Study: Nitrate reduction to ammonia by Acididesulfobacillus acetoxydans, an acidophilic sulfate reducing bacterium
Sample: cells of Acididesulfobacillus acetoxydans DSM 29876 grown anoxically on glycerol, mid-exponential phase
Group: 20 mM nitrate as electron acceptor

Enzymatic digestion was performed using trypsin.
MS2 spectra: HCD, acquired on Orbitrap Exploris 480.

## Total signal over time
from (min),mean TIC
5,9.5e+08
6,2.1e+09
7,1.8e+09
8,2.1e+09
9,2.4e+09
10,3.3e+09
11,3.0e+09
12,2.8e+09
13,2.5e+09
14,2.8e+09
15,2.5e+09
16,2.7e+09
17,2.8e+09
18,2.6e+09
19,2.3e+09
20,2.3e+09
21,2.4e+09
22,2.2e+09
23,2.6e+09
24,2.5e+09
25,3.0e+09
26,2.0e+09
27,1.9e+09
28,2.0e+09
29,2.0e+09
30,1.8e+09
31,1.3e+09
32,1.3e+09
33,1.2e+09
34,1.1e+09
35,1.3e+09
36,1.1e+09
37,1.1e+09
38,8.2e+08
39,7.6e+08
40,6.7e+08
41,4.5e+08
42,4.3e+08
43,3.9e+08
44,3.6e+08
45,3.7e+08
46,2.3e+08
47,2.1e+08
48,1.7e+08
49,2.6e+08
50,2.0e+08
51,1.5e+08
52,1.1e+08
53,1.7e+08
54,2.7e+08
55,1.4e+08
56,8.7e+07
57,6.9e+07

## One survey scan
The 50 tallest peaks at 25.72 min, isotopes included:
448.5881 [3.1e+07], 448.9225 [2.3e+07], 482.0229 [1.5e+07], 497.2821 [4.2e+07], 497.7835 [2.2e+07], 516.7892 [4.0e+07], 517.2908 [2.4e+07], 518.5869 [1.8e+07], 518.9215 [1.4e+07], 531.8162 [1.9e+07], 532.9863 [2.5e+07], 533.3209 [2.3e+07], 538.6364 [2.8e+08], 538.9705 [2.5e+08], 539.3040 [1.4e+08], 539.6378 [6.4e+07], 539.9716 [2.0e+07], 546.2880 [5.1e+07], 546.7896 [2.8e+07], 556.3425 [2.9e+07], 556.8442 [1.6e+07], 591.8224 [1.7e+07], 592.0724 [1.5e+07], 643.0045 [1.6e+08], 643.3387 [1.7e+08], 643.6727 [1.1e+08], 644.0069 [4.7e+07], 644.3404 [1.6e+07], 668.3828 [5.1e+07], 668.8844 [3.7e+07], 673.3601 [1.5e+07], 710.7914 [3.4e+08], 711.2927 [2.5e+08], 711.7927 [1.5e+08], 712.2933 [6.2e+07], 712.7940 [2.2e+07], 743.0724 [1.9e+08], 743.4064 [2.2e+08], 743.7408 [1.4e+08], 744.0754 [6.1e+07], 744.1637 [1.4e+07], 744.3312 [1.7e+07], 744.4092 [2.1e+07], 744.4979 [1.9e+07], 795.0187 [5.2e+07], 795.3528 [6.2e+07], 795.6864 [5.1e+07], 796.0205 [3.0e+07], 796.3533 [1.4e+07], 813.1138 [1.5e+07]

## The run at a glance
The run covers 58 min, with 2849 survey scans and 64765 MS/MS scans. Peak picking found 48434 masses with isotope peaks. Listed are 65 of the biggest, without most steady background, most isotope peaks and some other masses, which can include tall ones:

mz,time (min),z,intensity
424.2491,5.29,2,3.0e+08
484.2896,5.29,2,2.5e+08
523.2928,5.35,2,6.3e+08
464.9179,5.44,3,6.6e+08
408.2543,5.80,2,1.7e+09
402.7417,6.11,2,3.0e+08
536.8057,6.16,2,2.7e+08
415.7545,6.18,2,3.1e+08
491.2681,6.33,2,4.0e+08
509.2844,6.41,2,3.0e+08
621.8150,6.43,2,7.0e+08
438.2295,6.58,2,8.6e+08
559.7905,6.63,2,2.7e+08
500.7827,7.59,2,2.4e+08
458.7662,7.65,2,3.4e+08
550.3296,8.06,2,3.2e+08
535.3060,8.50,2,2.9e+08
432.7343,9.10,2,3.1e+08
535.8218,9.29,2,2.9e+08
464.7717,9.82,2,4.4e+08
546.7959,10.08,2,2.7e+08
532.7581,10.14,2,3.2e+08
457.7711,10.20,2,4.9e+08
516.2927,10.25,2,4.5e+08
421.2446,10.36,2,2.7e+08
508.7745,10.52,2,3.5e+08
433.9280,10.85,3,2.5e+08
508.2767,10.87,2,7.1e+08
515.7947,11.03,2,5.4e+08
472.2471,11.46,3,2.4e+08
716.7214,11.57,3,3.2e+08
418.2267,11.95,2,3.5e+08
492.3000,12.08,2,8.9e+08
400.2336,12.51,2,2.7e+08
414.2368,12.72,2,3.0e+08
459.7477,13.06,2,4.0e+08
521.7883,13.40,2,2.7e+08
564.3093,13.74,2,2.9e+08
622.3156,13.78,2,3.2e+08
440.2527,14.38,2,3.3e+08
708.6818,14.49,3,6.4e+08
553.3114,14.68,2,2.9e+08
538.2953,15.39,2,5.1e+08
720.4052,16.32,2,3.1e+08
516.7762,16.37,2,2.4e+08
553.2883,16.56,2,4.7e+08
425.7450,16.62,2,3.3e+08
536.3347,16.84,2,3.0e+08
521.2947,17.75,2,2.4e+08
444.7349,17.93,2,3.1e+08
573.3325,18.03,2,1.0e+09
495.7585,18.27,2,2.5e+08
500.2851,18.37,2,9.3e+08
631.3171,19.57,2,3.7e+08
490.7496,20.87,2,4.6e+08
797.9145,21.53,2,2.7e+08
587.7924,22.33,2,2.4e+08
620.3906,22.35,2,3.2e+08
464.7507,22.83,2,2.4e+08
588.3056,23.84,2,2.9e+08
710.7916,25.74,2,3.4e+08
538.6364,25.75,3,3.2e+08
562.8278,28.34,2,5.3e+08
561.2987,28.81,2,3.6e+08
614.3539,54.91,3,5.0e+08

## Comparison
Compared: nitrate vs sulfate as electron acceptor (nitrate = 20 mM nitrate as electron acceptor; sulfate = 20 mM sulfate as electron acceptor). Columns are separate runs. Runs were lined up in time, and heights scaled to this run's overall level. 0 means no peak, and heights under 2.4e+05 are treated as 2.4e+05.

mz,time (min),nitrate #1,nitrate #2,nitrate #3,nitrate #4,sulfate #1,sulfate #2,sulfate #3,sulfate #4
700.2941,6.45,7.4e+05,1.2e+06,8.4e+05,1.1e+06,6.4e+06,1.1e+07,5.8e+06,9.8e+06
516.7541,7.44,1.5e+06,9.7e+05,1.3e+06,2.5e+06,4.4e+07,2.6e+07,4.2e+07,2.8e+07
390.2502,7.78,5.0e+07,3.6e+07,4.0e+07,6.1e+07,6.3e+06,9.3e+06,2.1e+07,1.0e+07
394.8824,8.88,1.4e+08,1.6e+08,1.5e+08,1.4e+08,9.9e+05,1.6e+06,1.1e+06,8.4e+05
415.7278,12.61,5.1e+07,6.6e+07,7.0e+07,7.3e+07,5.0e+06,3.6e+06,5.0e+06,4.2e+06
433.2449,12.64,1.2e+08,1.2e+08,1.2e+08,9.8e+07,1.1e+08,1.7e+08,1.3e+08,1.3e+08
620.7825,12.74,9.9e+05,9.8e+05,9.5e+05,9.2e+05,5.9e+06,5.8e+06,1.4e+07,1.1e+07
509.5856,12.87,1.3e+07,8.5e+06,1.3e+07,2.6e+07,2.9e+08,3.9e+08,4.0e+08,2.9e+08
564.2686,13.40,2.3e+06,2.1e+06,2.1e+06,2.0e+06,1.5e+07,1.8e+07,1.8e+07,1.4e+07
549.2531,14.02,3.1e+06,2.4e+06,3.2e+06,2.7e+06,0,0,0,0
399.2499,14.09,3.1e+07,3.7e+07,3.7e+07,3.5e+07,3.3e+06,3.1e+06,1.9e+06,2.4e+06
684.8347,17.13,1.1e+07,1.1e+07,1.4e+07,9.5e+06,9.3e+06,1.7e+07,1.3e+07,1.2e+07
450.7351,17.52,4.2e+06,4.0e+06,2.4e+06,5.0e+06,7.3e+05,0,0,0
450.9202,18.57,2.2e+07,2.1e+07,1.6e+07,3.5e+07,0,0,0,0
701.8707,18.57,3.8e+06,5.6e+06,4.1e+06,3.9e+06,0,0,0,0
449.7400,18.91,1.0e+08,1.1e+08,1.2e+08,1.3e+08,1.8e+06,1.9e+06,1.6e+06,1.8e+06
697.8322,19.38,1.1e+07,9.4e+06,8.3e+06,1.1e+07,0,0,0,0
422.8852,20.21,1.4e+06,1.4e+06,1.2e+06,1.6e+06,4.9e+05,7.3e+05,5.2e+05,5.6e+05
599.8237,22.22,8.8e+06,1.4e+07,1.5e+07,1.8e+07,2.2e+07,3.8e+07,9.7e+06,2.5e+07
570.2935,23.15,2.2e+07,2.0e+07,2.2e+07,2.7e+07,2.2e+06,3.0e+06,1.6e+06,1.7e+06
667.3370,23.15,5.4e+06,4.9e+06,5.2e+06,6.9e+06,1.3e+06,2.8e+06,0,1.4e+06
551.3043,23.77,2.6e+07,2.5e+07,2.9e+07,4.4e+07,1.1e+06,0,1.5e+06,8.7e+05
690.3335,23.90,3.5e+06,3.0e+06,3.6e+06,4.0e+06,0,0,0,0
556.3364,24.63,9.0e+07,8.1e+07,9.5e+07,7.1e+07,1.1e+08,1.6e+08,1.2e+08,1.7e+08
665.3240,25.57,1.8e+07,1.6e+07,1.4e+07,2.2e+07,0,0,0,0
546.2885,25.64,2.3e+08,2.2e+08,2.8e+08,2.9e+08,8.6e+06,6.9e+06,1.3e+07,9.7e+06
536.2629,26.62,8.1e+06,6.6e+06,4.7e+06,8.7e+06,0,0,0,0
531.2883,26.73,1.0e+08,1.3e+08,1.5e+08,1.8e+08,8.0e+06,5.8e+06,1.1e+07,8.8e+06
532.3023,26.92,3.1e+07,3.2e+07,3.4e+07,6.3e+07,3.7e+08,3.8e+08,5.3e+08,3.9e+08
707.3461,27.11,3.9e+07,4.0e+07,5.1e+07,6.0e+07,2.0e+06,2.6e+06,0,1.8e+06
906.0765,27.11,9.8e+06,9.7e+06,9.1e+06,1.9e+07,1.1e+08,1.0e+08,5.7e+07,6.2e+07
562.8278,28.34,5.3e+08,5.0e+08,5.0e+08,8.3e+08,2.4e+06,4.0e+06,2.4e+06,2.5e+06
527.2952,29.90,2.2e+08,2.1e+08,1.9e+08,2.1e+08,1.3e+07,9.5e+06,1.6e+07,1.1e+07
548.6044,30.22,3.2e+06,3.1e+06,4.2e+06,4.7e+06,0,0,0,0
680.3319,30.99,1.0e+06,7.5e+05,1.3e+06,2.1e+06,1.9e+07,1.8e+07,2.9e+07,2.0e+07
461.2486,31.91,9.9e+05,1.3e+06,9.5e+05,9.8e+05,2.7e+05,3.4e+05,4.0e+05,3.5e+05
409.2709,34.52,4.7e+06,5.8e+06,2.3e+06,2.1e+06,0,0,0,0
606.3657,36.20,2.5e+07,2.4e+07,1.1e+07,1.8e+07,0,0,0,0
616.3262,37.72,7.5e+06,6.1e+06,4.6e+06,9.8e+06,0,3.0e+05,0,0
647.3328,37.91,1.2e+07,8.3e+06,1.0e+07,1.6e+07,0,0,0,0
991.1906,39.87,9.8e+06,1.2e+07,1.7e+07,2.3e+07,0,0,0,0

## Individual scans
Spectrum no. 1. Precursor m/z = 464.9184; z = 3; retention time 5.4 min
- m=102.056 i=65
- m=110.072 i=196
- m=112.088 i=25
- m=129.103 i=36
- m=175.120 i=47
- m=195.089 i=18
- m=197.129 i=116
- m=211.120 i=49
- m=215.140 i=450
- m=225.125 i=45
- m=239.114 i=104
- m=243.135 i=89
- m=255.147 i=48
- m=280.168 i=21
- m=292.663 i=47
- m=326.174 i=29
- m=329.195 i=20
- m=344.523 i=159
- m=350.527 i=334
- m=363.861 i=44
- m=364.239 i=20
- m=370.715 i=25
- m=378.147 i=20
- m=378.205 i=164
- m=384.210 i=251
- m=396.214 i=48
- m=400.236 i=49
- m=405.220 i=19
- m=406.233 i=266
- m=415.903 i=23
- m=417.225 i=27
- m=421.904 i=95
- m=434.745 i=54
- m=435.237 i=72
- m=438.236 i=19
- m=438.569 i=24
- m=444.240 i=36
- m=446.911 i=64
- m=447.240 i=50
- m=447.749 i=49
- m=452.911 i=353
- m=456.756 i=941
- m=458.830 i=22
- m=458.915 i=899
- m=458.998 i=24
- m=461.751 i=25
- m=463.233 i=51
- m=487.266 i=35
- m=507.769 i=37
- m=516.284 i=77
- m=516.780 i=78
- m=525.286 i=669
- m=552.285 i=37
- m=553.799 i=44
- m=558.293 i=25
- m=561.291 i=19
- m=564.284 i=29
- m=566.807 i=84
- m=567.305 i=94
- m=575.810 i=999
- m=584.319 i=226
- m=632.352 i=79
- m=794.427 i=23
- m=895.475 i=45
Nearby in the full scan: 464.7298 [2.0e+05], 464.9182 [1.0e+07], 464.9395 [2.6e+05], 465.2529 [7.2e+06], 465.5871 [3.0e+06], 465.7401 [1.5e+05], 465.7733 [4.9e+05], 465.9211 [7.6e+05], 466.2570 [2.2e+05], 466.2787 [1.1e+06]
Sequence: ELTHTARPSGAPR
Est. probability: 99%
Source protein: Carbon monoxide dehydrogenase (DEACI_1305, A0A8S0WZ83)
Annotated peaks: 102.056 is a1, 110.072 is imm H, 112.088 is imm R-NH3, 175.120 is y1, 211.120 is internal TH-CO, 215.140 is a2, 225.125 is b2-H2O, 239.114 is internal TH, 243.135 is b2, 255.147 is y2-NH3, 292.663 is y6++, 326.174 is b3-H2O, 329.195 is internal TAR, 350.527 is y10+++, 370.715 is y7++, 384.210 is y11+++, 396.214 is b7-H2O++, 400.236 is y4, 405.220 is b7++, 406.233 is y8++, 421.904 is y12+++, 447.749 is y9-H2O++, 456.756 is y9++, 458.915 is p-H2O+++, 463.233 is b4-H2O, 487.266 is y5, 516.284 is y10-H2O++, 525.286 is y10++, 552.285 is b11-H2O++, 561.291 is b11++, 564.284 is b5-H2O, 566.807 is y11-H2O++, 567.305 is y11-H2O++ 13C, 575.810 is y11++, 584.319 is y6, 632.352 is y12++, 794.427 is y8-NH3, 895.475 is y9-NH3

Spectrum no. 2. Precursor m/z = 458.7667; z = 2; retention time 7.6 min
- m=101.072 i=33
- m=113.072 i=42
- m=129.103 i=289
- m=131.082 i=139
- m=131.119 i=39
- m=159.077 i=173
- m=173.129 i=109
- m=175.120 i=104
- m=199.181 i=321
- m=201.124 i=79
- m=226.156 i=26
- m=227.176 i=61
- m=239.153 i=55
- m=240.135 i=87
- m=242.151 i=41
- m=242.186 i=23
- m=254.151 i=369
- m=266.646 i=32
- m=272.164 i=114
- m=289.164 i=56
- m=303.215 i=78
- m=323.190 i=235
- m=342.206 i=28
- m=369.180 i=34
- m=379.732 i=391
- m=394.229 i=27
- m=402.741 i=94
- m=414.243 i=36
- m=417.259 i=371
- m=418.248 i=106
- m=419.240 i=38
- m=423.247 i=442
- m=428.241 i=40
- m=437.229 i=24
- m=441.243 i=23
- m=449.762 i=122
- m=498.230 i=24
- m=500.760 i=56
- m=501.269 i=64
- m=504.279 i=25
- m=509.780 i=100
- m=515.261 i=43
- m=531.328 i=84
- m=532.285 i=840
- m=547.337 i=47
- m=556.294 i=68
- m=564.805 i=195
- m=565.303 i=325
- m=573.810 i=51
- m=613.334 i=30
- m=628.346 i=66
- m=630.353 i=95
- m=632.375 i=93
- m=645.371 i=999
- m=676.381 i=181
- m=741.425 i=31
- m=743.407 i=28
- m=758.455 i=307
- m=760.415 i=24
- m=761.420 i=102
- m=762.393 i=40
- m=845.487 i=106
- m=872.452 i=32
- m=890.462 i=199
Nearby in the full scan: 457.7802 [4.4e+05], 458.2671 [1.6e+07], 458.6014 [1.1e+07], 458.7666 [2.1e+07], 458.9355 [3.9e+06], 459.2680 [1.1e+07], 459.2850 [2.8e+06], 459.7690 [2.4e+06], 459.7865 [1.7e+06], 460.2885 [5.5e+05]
Sequence: ASLLDKNR
Est. probability: 99%
Source protein: Methylenetetrahydrofolate reductase (DEACI_0514, A0A8S0X389)
Annotated peaks: 131.082 is a2, 159.077 is b2, 173.129 is internal SL-CO, 175.120 is y1, 201.124 is internal SL, 254.151 is b3-H2O, 266.646 is y4++, 272.164 is b3, 289.164 is y2, 323.190 is y5++, 342.206 is internal LLD, 379.732 is y6++, 414.243 is y7-H2O++, 417.259 is y3, 423.247 is y7++, 449.762 is p-H2O++, 515.261 is y4-NH3, 532.285 is y4, 628.346 is y5-NH3, 645.371 is y5, 741.425 is y6-NH3, 758.455 is y6, 845.487 is y7
Probably co-isolated: LLQKEETLDRK [z=3] - 227.176 is b2, 303.215 is y2, 531.328 is y4, 632.375 is y5, 761.420 is y6, 890.462 is y7

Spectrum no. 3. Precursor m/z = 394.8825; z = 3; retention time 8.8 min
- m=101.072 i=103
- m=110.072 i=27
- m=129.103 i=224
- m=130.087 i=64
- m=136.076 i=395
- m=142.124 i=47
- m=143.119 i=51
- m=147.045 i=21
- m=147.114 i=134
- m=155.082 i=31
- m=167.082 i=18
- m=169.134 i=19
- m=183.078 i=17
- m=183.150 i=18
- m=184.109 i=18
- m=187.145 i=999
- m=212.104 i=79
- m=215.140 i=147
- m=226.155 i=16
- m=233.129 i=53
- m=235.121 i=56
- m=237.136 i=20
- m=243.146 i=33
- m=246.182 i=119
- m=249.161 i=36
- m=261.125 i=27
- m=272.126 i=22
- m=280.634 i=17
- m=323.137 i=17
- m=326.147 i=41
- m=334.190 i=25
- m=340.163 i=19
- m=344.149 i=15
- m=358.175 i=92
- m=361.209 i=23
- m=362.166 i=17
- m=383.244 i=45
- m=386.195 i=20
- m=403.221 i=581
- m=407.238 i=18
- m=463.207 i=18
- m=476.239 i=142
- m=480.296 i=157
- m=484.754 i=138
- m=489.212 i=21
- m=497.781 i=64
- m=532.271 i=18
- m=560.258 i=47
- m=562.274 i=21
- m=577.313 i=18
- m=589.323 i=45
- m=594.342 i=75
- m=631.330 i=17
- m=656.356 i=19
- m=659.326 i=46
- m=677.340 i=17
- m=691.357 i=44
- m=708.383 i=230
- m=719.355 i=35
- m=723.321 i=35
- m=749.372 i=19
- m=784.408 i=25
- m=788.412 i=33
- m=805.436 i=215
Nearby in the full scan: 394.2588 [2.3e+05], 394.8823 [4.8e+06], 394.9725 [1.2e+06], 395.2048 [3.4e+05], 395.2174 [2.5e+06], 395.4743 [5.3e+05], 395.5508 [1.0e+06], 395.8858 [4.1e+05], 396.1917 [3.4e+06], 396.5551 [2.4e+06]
Sequence: TIYPNNPHVK
Est. probability: 99%
Source protein: Sulfite reductase (NADPH) (DEACI_4027, A0A8S0WRB9)
Annotated peaks: 110.072 is imm H, 129.103 is y1-H2O, 130.087 is y1-NH3, 136.076 is imm Y, 147.114 is y1, 184.109 is internal PN-CO, 187.145 is a2, 212.104 is internal PN, 215.140 is b2, 233.129 is internal YP-CO, 235.121 is internal PH, 237.136 is internal HV, 246.182 is y2, 261.125 is internal YP, 326.147 is internal PNN, 334.190 is internal PHV, 383.244 is y3, 403.221 is y7++, 463.207 is internal NNPH, 476.239 is y8-NH3++, 480.296 is y4, 484.754 is y8++, 489.212 is internal YPNN, 560.258 is internal PNNPH, 577.313 is y5-NH3, 594.342 is y5, 659.326 is internal PNNPHV, 691.357 is y6-NH3, 708.383 is y6, 788.412 is y7-NH3, 805.436 is y7

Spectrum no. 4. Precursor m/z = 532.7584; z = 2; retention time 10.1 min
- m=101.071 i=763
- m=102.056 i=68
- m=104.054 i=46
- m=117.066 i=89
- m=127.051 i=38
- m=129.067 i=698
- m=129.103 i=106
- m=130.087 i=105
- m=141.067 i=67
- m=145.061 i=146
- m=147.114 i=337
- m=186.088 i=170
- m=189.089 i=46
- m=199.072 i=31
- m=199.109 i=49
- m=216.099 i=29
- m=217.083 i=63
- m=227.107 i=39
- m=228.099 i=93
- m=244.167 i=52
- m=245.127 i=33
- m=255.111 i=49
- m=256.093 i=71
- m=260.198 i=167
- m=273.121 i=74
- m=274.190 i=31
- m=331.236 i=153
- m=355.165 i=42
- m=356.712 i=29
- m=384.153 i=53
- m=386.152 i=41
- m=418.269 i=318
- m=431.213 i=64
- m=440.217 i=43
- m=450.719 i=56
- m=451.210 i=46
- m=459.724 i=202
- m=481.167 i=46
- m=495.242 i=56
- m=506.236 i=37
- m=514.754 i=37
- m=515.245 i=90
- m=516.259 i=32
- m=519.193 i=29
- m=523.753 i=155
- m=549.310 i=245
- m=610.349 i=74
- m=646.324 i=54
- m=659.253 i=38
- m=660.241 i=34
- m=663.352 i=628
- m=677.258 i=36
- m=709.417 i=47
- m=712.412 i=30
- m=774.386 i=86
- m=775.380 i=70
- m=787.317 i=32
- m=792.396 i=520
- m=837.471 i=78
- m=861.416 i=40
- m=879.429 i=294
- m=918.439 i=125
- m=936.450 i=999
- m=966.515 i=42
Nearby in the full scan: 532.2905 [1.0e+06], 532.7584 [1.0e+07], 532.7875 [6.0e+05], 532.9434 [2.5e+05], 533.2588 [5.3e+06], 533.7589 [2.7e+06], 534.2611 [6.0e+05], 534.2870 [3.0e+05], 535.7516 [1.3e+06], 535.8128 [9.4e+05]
Sequence: GAGSENMSALK
Est. probability: 99%
Source protein: Fumarate hydratase (DEACI_0125, A0A8S0W653)
Annotated peaks: 101.071 is a2, 102.056 is imm E, 104.054 is imm M, 117.066 is internal GS-CO, 127.051 is internal GS-H2O, 129.067 is b2, 129.103 is y1-H2O, 130.087 is y1-NH3, 145.061 is internal GS, 147.114 is y1, 186.088 is b3, 189.089 is internal SE-CO, 199.072 is internal SE-H2O, 216.099 is internal AGS, 217.083 is internal SE, 245.127 is a4, 255.111 is b4-H2O, 260.198 is y2, 273.121 is b4, 331.236 is y3, 384.153 is b5-H2O, 418.269 is y4, 431.213 is y8-H2O++, 440.217 is y8++, 459.724 is y9-H2O++, 495.242 is y10-H2O++, 523.753 is p-H2O++, 549.310 is y5, 646.324 is y6-NH3, 663.352 is y6, 774.386 is y7-H2O, 792.396 is y7, 861.416 is y8-H2O, 879.429 is y8, 918.439 is y9-H2O, 936.450 is y9

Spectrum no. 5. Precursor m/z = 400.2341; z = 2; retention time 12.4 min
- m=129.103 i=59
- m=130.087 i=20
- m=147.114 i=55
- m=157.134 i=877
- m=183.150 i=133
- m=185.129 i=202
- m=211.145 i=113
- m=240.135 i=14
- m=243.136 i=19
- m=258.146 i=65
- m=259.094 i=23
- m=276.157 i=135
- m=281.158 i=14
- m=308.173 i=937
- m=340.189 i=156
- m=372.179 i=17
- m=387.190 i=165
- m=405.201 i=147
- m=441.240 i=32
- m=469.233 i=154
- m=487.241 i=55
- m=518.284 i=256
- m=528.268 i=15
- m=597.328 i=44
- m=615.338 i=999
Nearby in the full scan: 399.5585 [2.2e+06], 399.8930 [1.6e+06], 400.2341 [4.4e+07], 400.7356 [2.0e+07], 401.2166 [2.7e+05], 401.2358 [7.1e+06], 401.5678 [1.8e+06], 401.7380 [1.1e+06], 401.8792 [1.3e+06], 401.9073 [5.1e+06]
Sequence: ALPLEEK
Est. probability: 99%
Source protein: Co-chaperonin GroES (groES, A0A8S0XB40)
Annotated peaks: 129.103 is y1-H2O, 130.087 is y1-NH3, 147.114 is y1, 157.134 is a2, 183.150 is internal LP-CO, 185.129 is b2, 211.145 is internal LP, 243.136 is internal LE, 258.146 is y2-H2O, 259.094 is internal EE, 276.157 is y2, 308.173 is y5++, 340.189 is internal PLE, 372.179 is internal LEE, 387.190 is y3-H2O, 405.201 is y3, 469.233 is internal PLEE, 518.284 is y4, 597.328 is y5-H2O, 615.338 is y5

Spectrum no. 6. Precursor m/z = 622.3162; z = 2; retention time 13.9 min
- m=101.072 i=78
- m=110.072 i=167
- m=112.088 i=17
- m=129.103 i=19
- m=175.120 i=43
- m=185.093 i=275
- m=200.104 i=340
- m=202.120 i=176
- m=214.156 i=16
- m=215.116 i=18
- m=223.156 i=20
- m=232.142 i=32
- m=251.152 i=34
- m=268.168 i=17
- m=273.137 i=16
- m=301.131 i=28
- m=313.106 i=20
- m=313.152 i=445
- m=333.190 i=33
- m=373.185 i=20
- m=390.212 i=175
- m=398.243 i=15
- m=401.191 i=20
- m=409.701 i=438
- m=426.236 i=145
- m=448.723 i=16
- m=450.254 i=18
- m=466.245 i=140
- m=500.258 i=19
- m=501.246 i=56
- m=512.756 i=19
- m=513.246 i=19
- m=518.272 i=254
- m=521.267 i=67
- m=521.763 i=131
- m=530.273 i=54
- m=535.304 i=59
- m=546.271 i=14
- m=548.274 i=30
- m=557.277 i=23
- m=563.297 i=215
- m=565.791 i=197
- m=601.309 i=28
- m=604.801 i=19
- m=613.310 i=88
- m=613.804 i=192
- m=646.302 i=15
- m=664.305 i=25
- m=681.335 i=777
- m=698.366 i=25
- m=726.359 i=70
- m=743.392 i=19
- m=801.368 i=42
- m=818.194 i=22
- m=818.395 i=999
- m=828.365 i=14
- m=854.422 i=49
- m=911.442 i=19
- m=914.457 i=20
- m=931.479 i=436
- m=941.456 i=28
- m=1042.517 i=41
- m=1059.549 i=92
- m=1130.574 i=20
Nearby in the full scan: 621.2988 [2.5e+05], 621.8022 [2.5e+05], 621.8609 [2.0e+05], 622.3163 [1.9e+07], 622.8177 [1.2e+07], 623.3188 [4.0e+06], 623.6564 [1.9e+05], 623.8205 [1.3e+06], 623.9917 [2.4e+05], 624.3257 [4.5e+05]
Sequence: [Acetyl]-AAQLHYQGTGR
Est. probability: 99%
Source protein: Small ribosomal subunit protein uS9 (rpsI, A0A8S0W201)
Annotated peaks: 101.072 is imm Q, 110.072 is imm H, 112.088 is imm R-NH3, 175.120 is y1, 185.093 is b2, 200.104 is internal AQ, 215.116 is y2-NH3, 223.156 is internal LH-CO, 232.142 is y2, 251.152 is internal LH, 273.137 is internal HY-CO, 301.131 is internal HY, 313.152 is b3, 333.190 is y3, 373.185 is y4-NH3, 390.212 is y4, 398.243 is a4, 401.191 is y7-NH3++, 409.701 is y7++, 426.236 is b4, 466.245 is y8++, 500.258 is y5-H2O, 501.246 is y5-NH3, 518.272 is y5, 521.267 is y9-H2O++, 521.763 is y9-NH3++, 530.273 is y9++, 535.304 is a5, 546.271 is b5-NH3, 557.277 is y10-NH3++, 563.297 is b5, 565.791 is y10++, 613.310 is p-H2O++, 613.804 is p-NH3++, 664.305 is y6-NH3, 681.335 is y6, 698.366 is a6, 726.359 is b6, 801.368 is y7-NH3, 818.395 is y7, 854.422 is b7, 911.442 is b8, 914.457 is y8-NH3, 931.479 is y8, 1042.517 is y9-NH3, 1059.549 is y9, 1130.574 is y10

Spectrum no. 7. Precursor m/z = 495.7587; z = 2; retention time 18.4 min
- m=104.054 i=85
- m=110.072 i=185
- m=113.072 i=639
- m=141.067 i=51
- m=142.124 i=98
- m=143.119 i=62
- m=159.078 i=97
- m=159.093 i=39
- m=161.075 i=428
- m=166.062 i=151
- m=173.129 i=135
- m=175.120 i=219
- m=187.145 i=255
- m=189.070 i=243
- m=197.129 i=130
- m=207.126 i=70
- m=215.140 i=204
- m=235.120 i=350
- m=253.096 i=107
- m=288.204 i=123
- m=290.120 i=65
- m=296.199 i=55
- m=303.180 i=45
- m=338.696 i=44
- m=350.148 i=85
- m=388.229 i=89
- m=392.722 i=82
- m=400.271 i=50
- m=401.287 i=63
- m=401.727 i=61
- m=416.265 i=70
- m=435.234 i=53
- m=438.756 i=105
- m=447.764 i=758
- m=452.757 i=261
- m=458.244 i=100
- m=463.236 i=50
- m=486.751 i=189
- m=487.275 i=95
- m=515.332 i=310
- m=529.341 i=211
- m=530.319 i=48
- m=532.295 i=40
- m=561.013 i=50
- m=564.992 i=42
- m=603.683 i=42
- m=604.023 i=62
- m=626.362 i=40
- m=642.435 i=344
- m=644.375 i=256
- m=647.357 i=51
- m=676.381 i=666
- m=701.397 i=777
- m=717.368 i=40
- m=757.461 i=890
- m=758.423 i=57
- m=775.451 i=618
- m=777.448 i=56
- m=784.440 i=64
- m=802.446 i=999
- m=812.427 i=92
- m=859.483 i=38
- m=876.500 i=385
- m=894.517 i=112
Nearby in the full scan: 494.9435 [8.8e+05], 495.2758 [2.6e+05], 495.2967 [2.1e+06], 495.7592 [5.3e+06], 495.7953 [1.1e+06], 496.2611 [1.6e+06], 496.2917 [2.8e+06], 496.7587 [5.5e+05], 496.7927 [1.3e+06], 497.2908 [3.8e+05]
Sequence: GMTGENLLR
Est. probability: 99%
Source protein: Small ribosomal subunit protein uS4 (rpsD, A0A8S0XVB0)
Annotated peaks: 104.054 is imm M, 161.075 is a2, 175.120 is y1, 189.070 is b2, 288.204 is y2, 290.120 is b3, 392.722 is y7-H2O++, 401.287 is y3, 401.727 is y7++, 458.244 is y8-H2O++, 486.751 is p-H2O++, 515.332 is y4, 626.362 is y5-H2O, 644.375 is y5, 701.397 is y6, 784.440 is y7-H2O, 802.446 is y7

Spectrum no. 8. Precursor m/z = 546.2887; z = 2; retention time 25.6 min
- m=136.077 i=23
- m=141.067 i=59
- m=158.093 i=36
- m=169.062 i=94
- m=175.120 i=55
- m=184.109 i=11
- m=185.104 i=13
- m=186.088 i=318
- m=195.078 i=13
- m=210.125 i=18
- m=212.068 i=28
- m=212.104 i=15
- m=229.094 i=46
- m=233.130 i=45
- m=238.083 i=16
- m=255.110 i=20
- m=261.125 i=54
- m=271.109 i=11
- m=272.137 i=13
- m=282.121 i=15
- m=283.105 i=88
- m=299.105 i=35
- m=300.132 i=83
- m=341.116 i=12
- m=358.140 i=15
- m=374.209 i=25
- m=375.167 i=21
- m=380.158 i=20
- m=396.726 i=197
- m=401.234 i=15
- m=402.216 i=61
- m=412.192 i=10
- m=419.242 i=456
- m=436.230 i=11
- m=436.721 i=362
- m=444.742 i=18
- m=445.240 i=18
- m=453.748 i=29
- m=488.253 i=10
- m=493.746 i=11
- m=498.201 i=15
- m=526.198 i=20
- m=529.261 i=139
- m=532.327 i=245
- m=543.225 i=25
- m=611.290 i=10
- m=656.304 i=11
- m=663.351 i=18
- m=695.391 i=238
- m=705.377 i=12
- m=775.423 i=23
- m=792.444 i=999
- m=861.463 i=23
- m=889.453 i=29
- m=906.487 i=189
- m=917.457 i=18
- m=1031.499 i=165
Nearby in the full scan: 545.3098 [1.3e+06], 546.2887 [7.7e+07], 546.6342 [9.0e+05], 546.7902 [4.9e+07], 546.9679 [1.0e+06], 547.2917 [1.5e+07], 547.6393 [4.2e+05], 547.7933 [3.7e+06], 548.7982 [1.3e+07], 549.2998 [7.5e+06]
Sequence: ANNPYLPFR
Est. probability: 99%
Source protein: Cytochrome-c3 hydrogenase, gamma subunit (DEACI_4026, A0A8S0VYM7)
Annotated peaks: 136.077 is imm Y, 158.093 is a2, 169.062 is b2-NH3, 175.120 is y1, 184.109 is internal NP-CO, 186.088 is b2, 212.104 is internal NP, 229.094 is internal NN, 233.130 is internal PY-CO, 261.125 is internal PY, 272.137 is a3, 282.121 is b3-H2O, 283.105 is b3-NH3, 300.132 is b3, 374.209 is internal PYL, 375.167 is internal NPY, 380.158 is b4-NH3, 396.726 is y6++, 401.234 is y3-H2O, 402.216 is y3-NH3, 419.242 is y3, 453.748 is y7++, 488.253 is internal NPYL, 532.327 is y4, 543.225 is b5-NH3, 656.304 is b6-NH3, 695.391 is y5, 775.423 is y6-NH3, 792.444 is y6, 906.487 is y7, 917.457 is b8

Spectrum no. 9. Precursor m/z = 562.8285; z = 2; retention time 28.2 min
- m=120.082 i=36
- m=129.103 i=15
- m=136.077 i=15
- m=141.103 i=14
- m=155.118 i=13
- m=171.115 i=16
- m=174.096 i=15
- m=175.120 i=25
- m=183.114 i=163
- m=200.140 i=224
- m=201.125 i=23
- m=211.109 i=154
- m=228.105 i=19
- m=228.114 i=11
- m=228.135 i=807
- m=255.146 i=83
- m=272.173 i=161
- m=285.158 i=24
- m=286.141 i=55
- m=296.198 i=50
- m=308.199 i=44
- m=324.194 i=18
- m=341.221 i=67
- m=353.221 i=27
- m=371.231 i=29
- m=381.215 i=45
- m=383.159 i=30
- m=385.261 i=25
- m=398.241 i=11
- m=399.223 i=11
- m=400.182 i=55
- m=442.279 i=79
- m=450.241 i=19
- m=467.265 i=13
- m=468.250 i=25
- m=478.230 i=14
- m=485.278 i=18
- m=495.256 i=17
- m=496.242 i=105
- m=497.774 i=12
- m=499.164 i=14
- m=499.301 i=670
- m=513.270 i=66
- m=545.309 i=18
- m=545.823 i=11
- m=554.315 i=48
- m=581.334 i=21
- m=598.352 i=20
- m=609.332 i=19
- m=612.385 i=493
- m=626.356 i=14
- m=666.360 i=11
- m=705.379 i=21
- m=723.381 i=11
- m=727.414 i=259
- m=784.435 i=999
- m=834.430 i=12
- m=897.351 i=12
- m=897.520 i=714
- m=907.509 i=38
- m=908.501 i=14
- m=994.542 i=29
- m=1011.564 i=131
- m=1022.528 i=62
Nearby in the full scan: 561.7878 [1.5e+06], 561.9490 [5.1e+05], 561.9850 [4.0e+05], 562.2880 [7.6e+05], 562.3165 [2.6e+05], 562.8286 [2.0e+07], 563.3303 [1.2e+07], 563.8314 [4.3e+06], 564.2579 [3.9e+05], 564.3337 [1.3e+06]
Sequence: LNLGDIGGIPR
Est. probability: 99%
Source protein: Hydroxylamine reductase (hcp, A0A8S0W699)
Annotated peaks: 171.115 is internal LG, 175.120 is y1, 200.140 is a2, 211.109 is b2-NH3, 228.135 is b2, 255.146 is y2-NH3, 272.173 is y2, 285.158 is internal NLG, 286.141 is internal LGD, 324.194 is b3-NH3, 341.221 is b3, 381.215 is b4-NH3, 385.261 is y3, 398.241 is b4, 399.223 is internal LGDI, 400.182 is internal NLGD, 442.279 is y4, 485.278 is a5, 495.256 is b5-H2O, 496.242 is b5-NH3, 497.774 is y10-NH3++, 499.301 is y5, 513.270 is b5, 554.315 is p-NH3++, 609.332 is b6-NH3, 612.385 is y6, 626.356 is b6, 727.414 is y7, 784.435 is y8, 897.520 is y9, 994.542 is y10-NH3, 1011.564 is y10

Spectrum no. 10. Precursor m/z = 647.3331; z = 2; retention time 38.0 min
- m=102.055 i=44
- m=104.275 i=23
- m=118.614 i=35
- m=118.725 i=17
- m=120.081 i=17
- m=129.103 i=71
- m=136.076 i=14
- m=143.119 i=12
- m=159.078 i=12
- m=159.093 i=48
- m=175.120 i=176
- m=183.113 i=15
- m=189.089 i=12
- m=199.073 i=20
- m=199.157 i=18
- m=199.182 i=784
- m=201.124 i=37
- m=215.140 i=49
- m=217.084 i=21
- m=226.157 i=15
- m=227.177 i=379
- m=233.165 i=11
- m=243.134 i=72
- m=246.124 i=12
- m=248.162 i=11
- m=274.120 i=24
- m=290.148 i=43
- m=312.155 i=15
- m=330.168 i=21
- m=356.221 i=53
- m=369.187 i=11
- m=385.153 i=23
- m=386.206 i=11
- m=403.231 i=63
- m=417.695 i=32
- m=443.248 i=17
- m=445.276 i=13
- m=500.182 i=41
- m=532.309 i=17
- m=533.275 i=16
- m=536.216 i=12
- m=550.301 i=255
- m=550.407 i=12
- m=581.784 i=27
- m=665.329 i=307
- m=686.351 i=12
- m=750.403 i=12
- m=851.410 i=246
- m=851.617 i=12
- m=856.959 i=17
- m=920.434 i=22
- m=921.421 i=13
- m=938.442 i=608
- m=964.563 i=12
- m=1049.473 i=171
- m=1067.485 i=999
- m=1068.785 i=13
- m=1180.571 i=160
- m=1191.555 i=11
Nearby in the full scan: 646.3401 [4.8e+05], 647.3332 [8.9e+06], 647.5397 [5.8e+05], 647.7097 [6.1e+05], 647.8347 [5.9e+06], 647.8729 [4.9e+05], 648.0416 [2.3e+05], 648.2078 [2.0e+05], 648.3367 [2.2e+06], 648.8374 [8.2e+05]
Sequence: LLESWDFLDR
Est. probability: 99%
Source protein: Uroporphyrinogen decarboxylase (URO-D) (DEACI_2562, A0A8S0X5Z3)
Annotated peaks: 102.055 is imm E, 120.081 is imm F, 159.093 is imm W, 175.120 is y1, 189.089 is internal ES-CO, 199.073 is internal ES-H2O, 199.182 is a2, 215.140 is internal LE-CO, 217.084 is internal ES, 227.177 is b2, 243.134 is internal LE, 246.124 is internal SW-CO, 274.120 is internal SW, 290.148 is y2, 312.155 is internal LES-H2O, 330.168 is internal LES, 356.221 is b3, 386.206 is y3-NH3, 403.231 is y3, 417.695 is y6-NH3++, 443.248 is b4, 533.275 is y4-NH3, 536.216 is internal SWDF, 550.301 is y4, 581.784 is y9-H2O++, 665.329 is y5, 851.410 is y6, 920.434 is y7-H2O, 921.421 is y7-NH3, 938.442 is y7, 1049.473 is y8-H2O, 1067.485 is y8, 1180.571 is y9

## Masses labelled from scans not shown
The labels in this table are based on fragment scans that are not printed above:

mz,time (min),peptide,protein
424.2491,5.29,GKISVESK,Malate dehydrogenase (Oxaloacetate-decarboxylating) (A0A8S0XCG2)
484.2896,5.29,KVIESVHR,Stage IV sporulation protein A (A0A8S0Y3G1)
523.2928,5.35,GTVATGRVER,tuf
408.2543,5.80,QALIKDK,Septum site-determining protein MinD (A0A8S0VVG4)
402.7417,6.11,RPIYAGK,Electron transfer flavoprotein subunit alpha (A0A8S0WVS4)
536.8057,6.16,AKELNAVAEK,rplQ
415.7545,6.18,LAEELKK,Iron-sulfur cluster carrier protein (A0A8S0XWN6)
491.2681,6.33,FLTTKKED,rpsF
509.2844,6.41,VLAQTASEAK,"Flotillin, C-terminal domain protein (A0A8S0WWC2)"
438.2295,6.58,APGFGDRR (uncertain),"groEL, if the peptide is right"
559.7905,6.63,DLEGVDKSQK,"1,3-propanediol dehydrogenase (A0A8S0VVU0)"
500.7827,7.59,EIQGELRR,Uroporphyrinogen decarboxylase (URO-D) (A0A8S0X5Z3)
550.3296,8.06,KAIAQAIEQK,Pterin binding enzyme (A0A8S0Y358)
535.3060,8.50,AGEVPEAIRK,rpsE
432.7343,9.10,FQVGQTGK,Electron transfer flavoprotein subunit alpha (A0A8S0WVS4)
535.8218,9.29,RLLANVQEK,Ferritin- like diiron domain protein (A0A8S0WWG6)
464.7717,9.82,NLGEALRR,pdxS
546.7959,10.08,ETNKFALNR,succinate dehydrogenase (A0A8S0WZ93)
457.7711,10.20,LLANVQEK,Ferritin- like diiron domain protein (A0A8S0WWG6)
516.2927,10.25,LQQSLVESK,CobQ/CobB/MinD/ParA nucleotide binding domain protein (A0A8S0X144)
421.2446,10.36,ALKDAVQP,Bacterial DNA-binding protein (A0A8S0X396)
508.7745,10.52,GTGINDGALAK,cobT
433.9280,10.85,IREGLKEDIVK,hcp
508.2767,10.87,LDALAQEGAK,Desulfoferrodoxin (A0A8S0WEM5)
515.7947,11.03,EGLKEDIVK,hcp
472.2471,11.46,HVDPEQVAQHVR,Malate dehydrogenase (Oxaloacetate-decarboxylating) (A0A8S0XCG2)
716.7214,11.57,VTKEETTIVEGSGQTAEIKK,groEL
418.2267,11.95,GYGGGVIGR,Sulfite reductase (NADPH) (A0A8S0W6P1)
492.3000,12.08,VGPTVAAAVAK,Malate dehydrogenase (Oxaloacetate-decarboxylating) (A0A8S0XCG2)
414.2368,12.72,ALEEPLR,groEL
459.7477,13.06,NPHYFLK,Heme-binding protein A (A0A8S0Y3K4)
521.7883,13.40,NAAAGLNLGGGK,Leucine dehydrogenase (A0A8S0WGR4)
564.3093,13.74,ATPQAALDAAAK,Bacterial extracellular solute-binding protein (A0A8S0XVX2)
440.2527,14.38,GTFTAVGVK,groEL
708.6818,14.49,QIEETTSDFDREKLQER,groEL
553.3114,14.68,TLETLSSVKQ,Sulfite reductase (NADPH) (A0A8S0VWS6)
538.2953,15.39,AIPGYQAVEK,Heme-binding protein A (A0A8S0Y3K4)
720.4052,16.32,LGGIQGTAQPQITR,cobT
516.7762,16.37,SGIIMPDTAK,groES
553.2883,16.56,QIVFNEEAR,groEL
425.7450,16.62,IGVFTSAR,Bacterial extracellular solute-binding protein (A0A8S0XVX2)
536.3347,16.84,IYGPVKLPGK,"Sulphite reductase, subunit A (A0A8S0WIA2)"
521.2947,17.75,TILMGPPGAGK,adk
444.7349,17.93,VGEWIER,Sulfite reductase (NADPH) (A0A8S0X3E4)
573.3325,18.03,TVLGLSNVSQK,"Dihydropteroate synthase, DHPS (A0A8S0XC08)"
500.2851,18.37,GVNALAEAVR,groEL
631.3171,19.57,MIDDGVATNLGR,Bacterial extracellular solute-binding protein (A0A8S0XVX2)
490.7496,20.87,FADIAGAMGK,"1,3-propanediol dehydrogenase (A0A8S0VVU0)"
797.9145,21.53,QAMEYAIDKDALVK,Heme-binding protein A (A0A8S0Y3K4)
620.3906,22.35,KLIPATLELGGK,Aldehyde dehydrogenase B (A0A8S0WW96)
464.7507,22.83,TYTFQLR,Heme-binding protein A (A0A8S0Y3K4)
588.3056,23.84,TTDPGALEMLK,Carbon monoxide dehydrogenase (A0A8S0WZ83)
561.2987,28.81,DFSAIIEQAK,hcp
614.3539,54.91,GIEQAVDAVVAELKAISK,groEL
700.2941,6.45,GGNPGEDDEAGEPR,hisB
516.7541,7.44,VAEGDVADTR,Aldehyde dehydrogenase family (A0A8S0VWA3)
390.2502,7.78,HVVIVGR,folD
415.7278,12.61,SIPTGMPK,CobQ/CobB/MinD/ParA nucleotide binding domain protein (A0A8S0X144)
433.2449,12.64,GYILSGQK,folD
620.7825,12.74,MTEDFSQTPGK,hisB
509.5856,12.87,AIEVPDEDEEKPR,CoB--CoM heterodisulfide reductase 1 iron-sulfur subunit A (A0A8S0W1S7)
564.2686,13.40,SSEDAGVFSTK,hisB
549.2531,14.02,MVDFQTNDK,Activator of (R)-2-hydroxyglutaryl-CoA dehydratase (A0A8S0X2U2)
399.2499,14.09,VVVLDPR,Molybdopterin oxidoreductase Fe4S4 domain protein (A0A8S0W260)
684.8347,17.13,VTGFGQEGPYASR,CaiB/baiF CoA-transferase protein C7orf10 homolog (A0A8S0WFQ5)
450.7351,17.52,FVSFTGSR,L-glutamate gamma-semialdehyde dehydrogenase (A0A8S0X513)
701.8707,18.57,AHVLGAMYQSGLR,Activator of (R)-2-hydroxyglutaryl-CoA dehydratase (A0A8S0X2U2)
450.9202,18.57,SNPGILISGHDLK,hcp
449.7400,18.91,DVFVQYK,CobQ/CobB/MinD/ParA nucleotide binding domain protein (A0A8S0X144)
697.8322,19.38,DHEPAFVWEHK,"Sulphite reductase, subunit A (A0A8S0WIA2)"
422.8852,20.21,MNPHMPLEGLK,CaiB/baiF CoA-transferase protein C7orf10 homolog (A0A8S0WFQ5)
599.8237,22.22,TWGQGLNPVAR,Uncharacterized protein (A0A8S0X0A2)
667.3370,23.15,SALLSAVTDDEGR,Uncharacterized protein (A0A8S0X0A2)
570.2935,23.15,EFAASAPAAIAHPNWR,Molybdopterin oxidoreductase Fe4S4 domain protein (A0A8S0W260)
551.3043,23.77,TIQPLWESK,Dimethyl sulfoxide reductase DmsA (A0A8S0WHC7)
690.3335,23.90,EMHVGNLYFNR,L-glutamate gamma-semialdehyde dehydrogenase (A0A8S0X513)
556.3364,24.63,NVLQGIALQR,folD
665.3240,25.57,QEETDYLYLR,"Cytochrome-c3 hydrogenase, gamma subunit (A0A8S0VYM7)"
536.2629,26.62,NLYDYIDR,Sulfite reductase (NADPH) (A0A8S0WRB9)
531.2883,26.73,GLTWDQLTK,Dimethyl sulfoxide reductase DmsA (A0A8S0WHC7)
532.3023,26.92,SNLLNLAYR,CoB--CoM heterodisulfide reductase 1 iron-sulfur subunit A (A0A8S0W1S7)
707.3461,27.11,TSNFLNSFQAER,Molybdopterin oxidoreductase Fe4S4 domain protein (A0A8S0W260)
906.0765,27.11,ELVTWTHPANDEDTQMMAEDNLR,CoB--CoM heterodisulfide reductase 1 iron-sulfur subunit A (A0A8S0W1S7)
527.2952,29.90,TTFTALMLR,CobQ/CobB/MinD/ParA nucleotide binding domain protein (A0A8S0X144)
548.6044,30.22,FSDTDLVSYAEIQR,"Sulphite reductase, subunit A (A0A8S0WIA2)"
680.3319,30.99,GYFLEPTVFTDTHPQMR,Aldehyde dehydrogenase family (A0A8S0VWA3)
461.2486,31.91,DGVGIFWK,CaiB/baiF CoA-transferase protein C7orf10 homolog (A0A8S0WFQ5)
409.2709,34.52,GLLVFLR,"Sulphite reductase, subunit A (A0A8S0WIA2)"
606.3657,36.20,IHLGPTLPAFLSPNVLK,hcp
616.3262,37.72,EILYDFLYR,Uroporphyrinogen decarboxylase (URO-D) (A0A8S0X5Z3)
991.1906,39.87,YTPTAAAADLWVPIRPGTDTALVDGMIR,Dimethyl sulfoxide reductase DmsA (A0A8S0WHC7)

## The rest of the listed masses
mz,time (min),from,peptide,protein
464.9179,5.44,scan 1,ELTHTARPSGAPR,Carbon monoxide dehydrogenase (A0A8S0WZ83)
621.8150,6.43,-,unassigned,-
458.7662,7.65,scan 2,ASLLDKNR,Methylenetetrahydrofolate reductase (A0A8S0X389)
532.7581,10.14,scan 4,GAGSENMSALK,Fumarate hydratase (A0A8S0W653)
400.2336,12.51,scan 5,ALPLEEK,groES
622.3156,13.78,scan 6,[Acetyl]-AAQLHYQGTGR,rpsI
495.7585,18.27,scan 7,GMTGENLLR,rpsD
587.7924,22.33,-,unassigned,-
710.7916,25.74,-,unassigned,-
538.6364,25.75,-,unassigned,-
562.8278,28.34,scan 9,LNLGDIGGIPR,hcp
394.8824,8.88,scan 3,TIYPNNPHVK,Sulfite reductase (NADPH) (A0A8S0WRB9)
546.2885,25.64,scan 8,ANNPYLPFR,"Cytochrome-c3 hydrogenase, gamma subunit (A0A8S0VYM7)"
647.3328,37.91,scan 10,LLESWDFLDR,Uroporphyrinogen decarboxylase (URO-D) (A0A8S0X5Z3)

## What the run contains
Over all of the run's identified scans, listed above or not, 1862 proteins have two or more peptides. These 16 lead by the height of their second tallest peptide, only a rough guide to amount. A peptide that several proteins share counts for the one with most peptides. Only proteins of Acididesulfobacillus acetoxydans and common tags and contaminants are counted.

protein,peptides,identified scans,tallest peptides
"Chaperonin GroEL (groEL, A0A8S0XW11)",83,763,9.3e+08 8.6e+08 6.4e+08
"Hydroxylamine reductase (hcp, A0A8S0W699)",46,498,5.4e+08 5.3e+08 3.6e+08
"Heme-binding protein A (DEACI_2838, A0A8S0Y3K4)",39,234,5.1e+08 4.0e+08 2.7e+08
"Bacterial extracellular solute-binding protein (DEACI_1310, A0A8S0XVX2)",44,154,3.7e+08 3.3e+08 2.9e+08
"Nicotinate-nucleotide--dimethylbenzimidazole phosphoribosyltransferase (cobT, A0A8S0XBY8)",21,84,3.5e+08 3.1e+08 5.9e+07
"Malate dehydrogenase (Oxaloacetate-decarboxylating) (DEACI_2825, A0A8S0XCG2)",25,155,8.9e+08 3.0e+08 2.4e+08
"Electron transfer flavoprotein subunit alpha (DEACI_0460, A0A8S0WVS4)",26,120,3.1e+08 3.0e+08 1.8e+08
"Carbon monoxide dehydrogenase (DEACI_1305, A0A8S0WZ83)",40,337,6.6e+08 2.9e+08 2.2e+08
"Ferritin- like diiron domain protein (DEACI_0923, A0A8S0WWG6)",18,55,4.9e+08 2.9e+08 1.7e+08
"1,3-propanediol dehydrogenase (DEACI_0773, A0A8S0VVU0)",20,143,4.6e+08 2.7e+08 1.9e+08
"Co-chaperonin GroES (groES, A0A8S0XB40)",20,95,2.7e+08 2.4e+08 1.5e+08
"Elongation factor Tu (tuf, A0A8S0W6T7)",25,258,6.3e+08 2.3e+08 1.0e+08
"Bacterial DNA-binding protein (DEACI_0534, A0A8S0X396)",14,187,2.7e+08 2.3e+08 5.8e+07
"Sulfite reductase (NADPH) (DEACI_0669, A0A8S0X3E4)",33,181,3.1e+08 2.3e+08 1.9e+08
"Stage IV sporulation protein A (DEACI_2607, A0A8S0Y3G1)",42,180,2.5e+08 2.3e+08 1.8e+08
"CobQ/CobB/MinD/ParA nucleotide binding domain protein (DEACI_0223, A0A8S0X144)",22,226,4.5e+08 2.2e+08 1.0e+08

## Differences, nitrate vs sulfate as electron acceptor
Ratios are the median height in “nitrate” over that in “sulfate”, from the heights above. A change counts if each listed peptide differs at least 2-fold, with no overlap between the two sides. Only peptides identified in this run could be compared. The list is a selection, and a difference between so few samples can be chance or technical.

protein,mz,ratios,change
"Hydroxylamine reductase (hcp, A0A8S0W699)","562.8278, 606.3657, 450.9202","210, over 88, over 90",more in nitrate
"Sulfite reductase (NADPH) (DEACI_4027, A0A8S0WRB9)","394.8824, 536.2629","140, over 31",more in nitrate
"Cytochrome-c3 hydrogenase, gamma subunit (DEACI_4026, A0A8S0VYM7)","546.2885, 665.3240","28, over 71",more in nitrate
"Uroporphyrinogen decarboxylase (URO-D) (DEACI_2562, A0A8S0X5Z3)","647.3328, 616.3262","over 46, over 28",more in nitrate
"Dimethyl sulfoxide reductase DmsA (DEACI_1722, A0A8S0WHC7)","531.2883, 551.3043, 991.1906","17, 28, over 60",more in nitrate
"CobQ/CobB/MinD/ParA nucleotide binding domain protein (DEACI_0223, A0A8S0X144)","527.2952, 449.7400, 415.7278","18, 64, 15",more in nitrate
"L-glutamate gamma-semialdehyde dehydrogenase (DEACI_1914, A0A8S0X513)","450.7351, 690.3335","over 17, over 15",more in nitrate
"Sulphite reductase, subunit A (DEACI_4025, A0A8S0WIA2)","697.8322, 409.2709, 548.6044","over 42, over 15, over 15","more in nitrate, not detected in sulfate"
"Activator of (R)-2-hydroxyglutaryl-CoA dehydratase (DEACI_0126, A0A8S0X2U2)","701.8707, 549.2531","over 17, over 12","more in nitrate, not detected in sulfate"
"Molybdopterin oxidoreductase Fe4S4 domain protein (DEACI_1011, A0A8S0W260)","707.3461, 399.2499, 570.2935","24, 13, 11",more in nitrate
"CaiB/baiF CoA-transferase protein C7orf10 homolog (DEACI_1916, A0A8S0WFQ5)","684.8347, 422.8852, 461.2486","0.88, 2.6, 2.9",not clearly different
"Uncharacterized protein (DEACI_0346, A0A8S0X0A2)","599.8237, 667.3370","0.62, 3.9",not clearly different
"Bifunctional protein FolD (folD, A0A8S0WGR9)","433.2449, 556.3364, 390.2502","0.92, 0.61, 4.7",not clearly different
"Imidazoleglycerol-phosphate dehydratase (hisB, A0A8S0W4G6)","564.2686, 620.7825, 700.2941","0.13, 0.11, 0.12",less in nitrate
"CoB--CoM heterodisulfide reductase 1 iron-sulfur subunit A (DEACI_0457, A0A8S0W1S7)","532.3023, 509.5856, 906.0765","0.086, 0.038, 0.12",less in nitrate
"Aldehyde dehydrogenase family (DEACI_1276, A0A8S0VWA3)","516.7541, 680.3319","0.04, 0.059",less in nitrate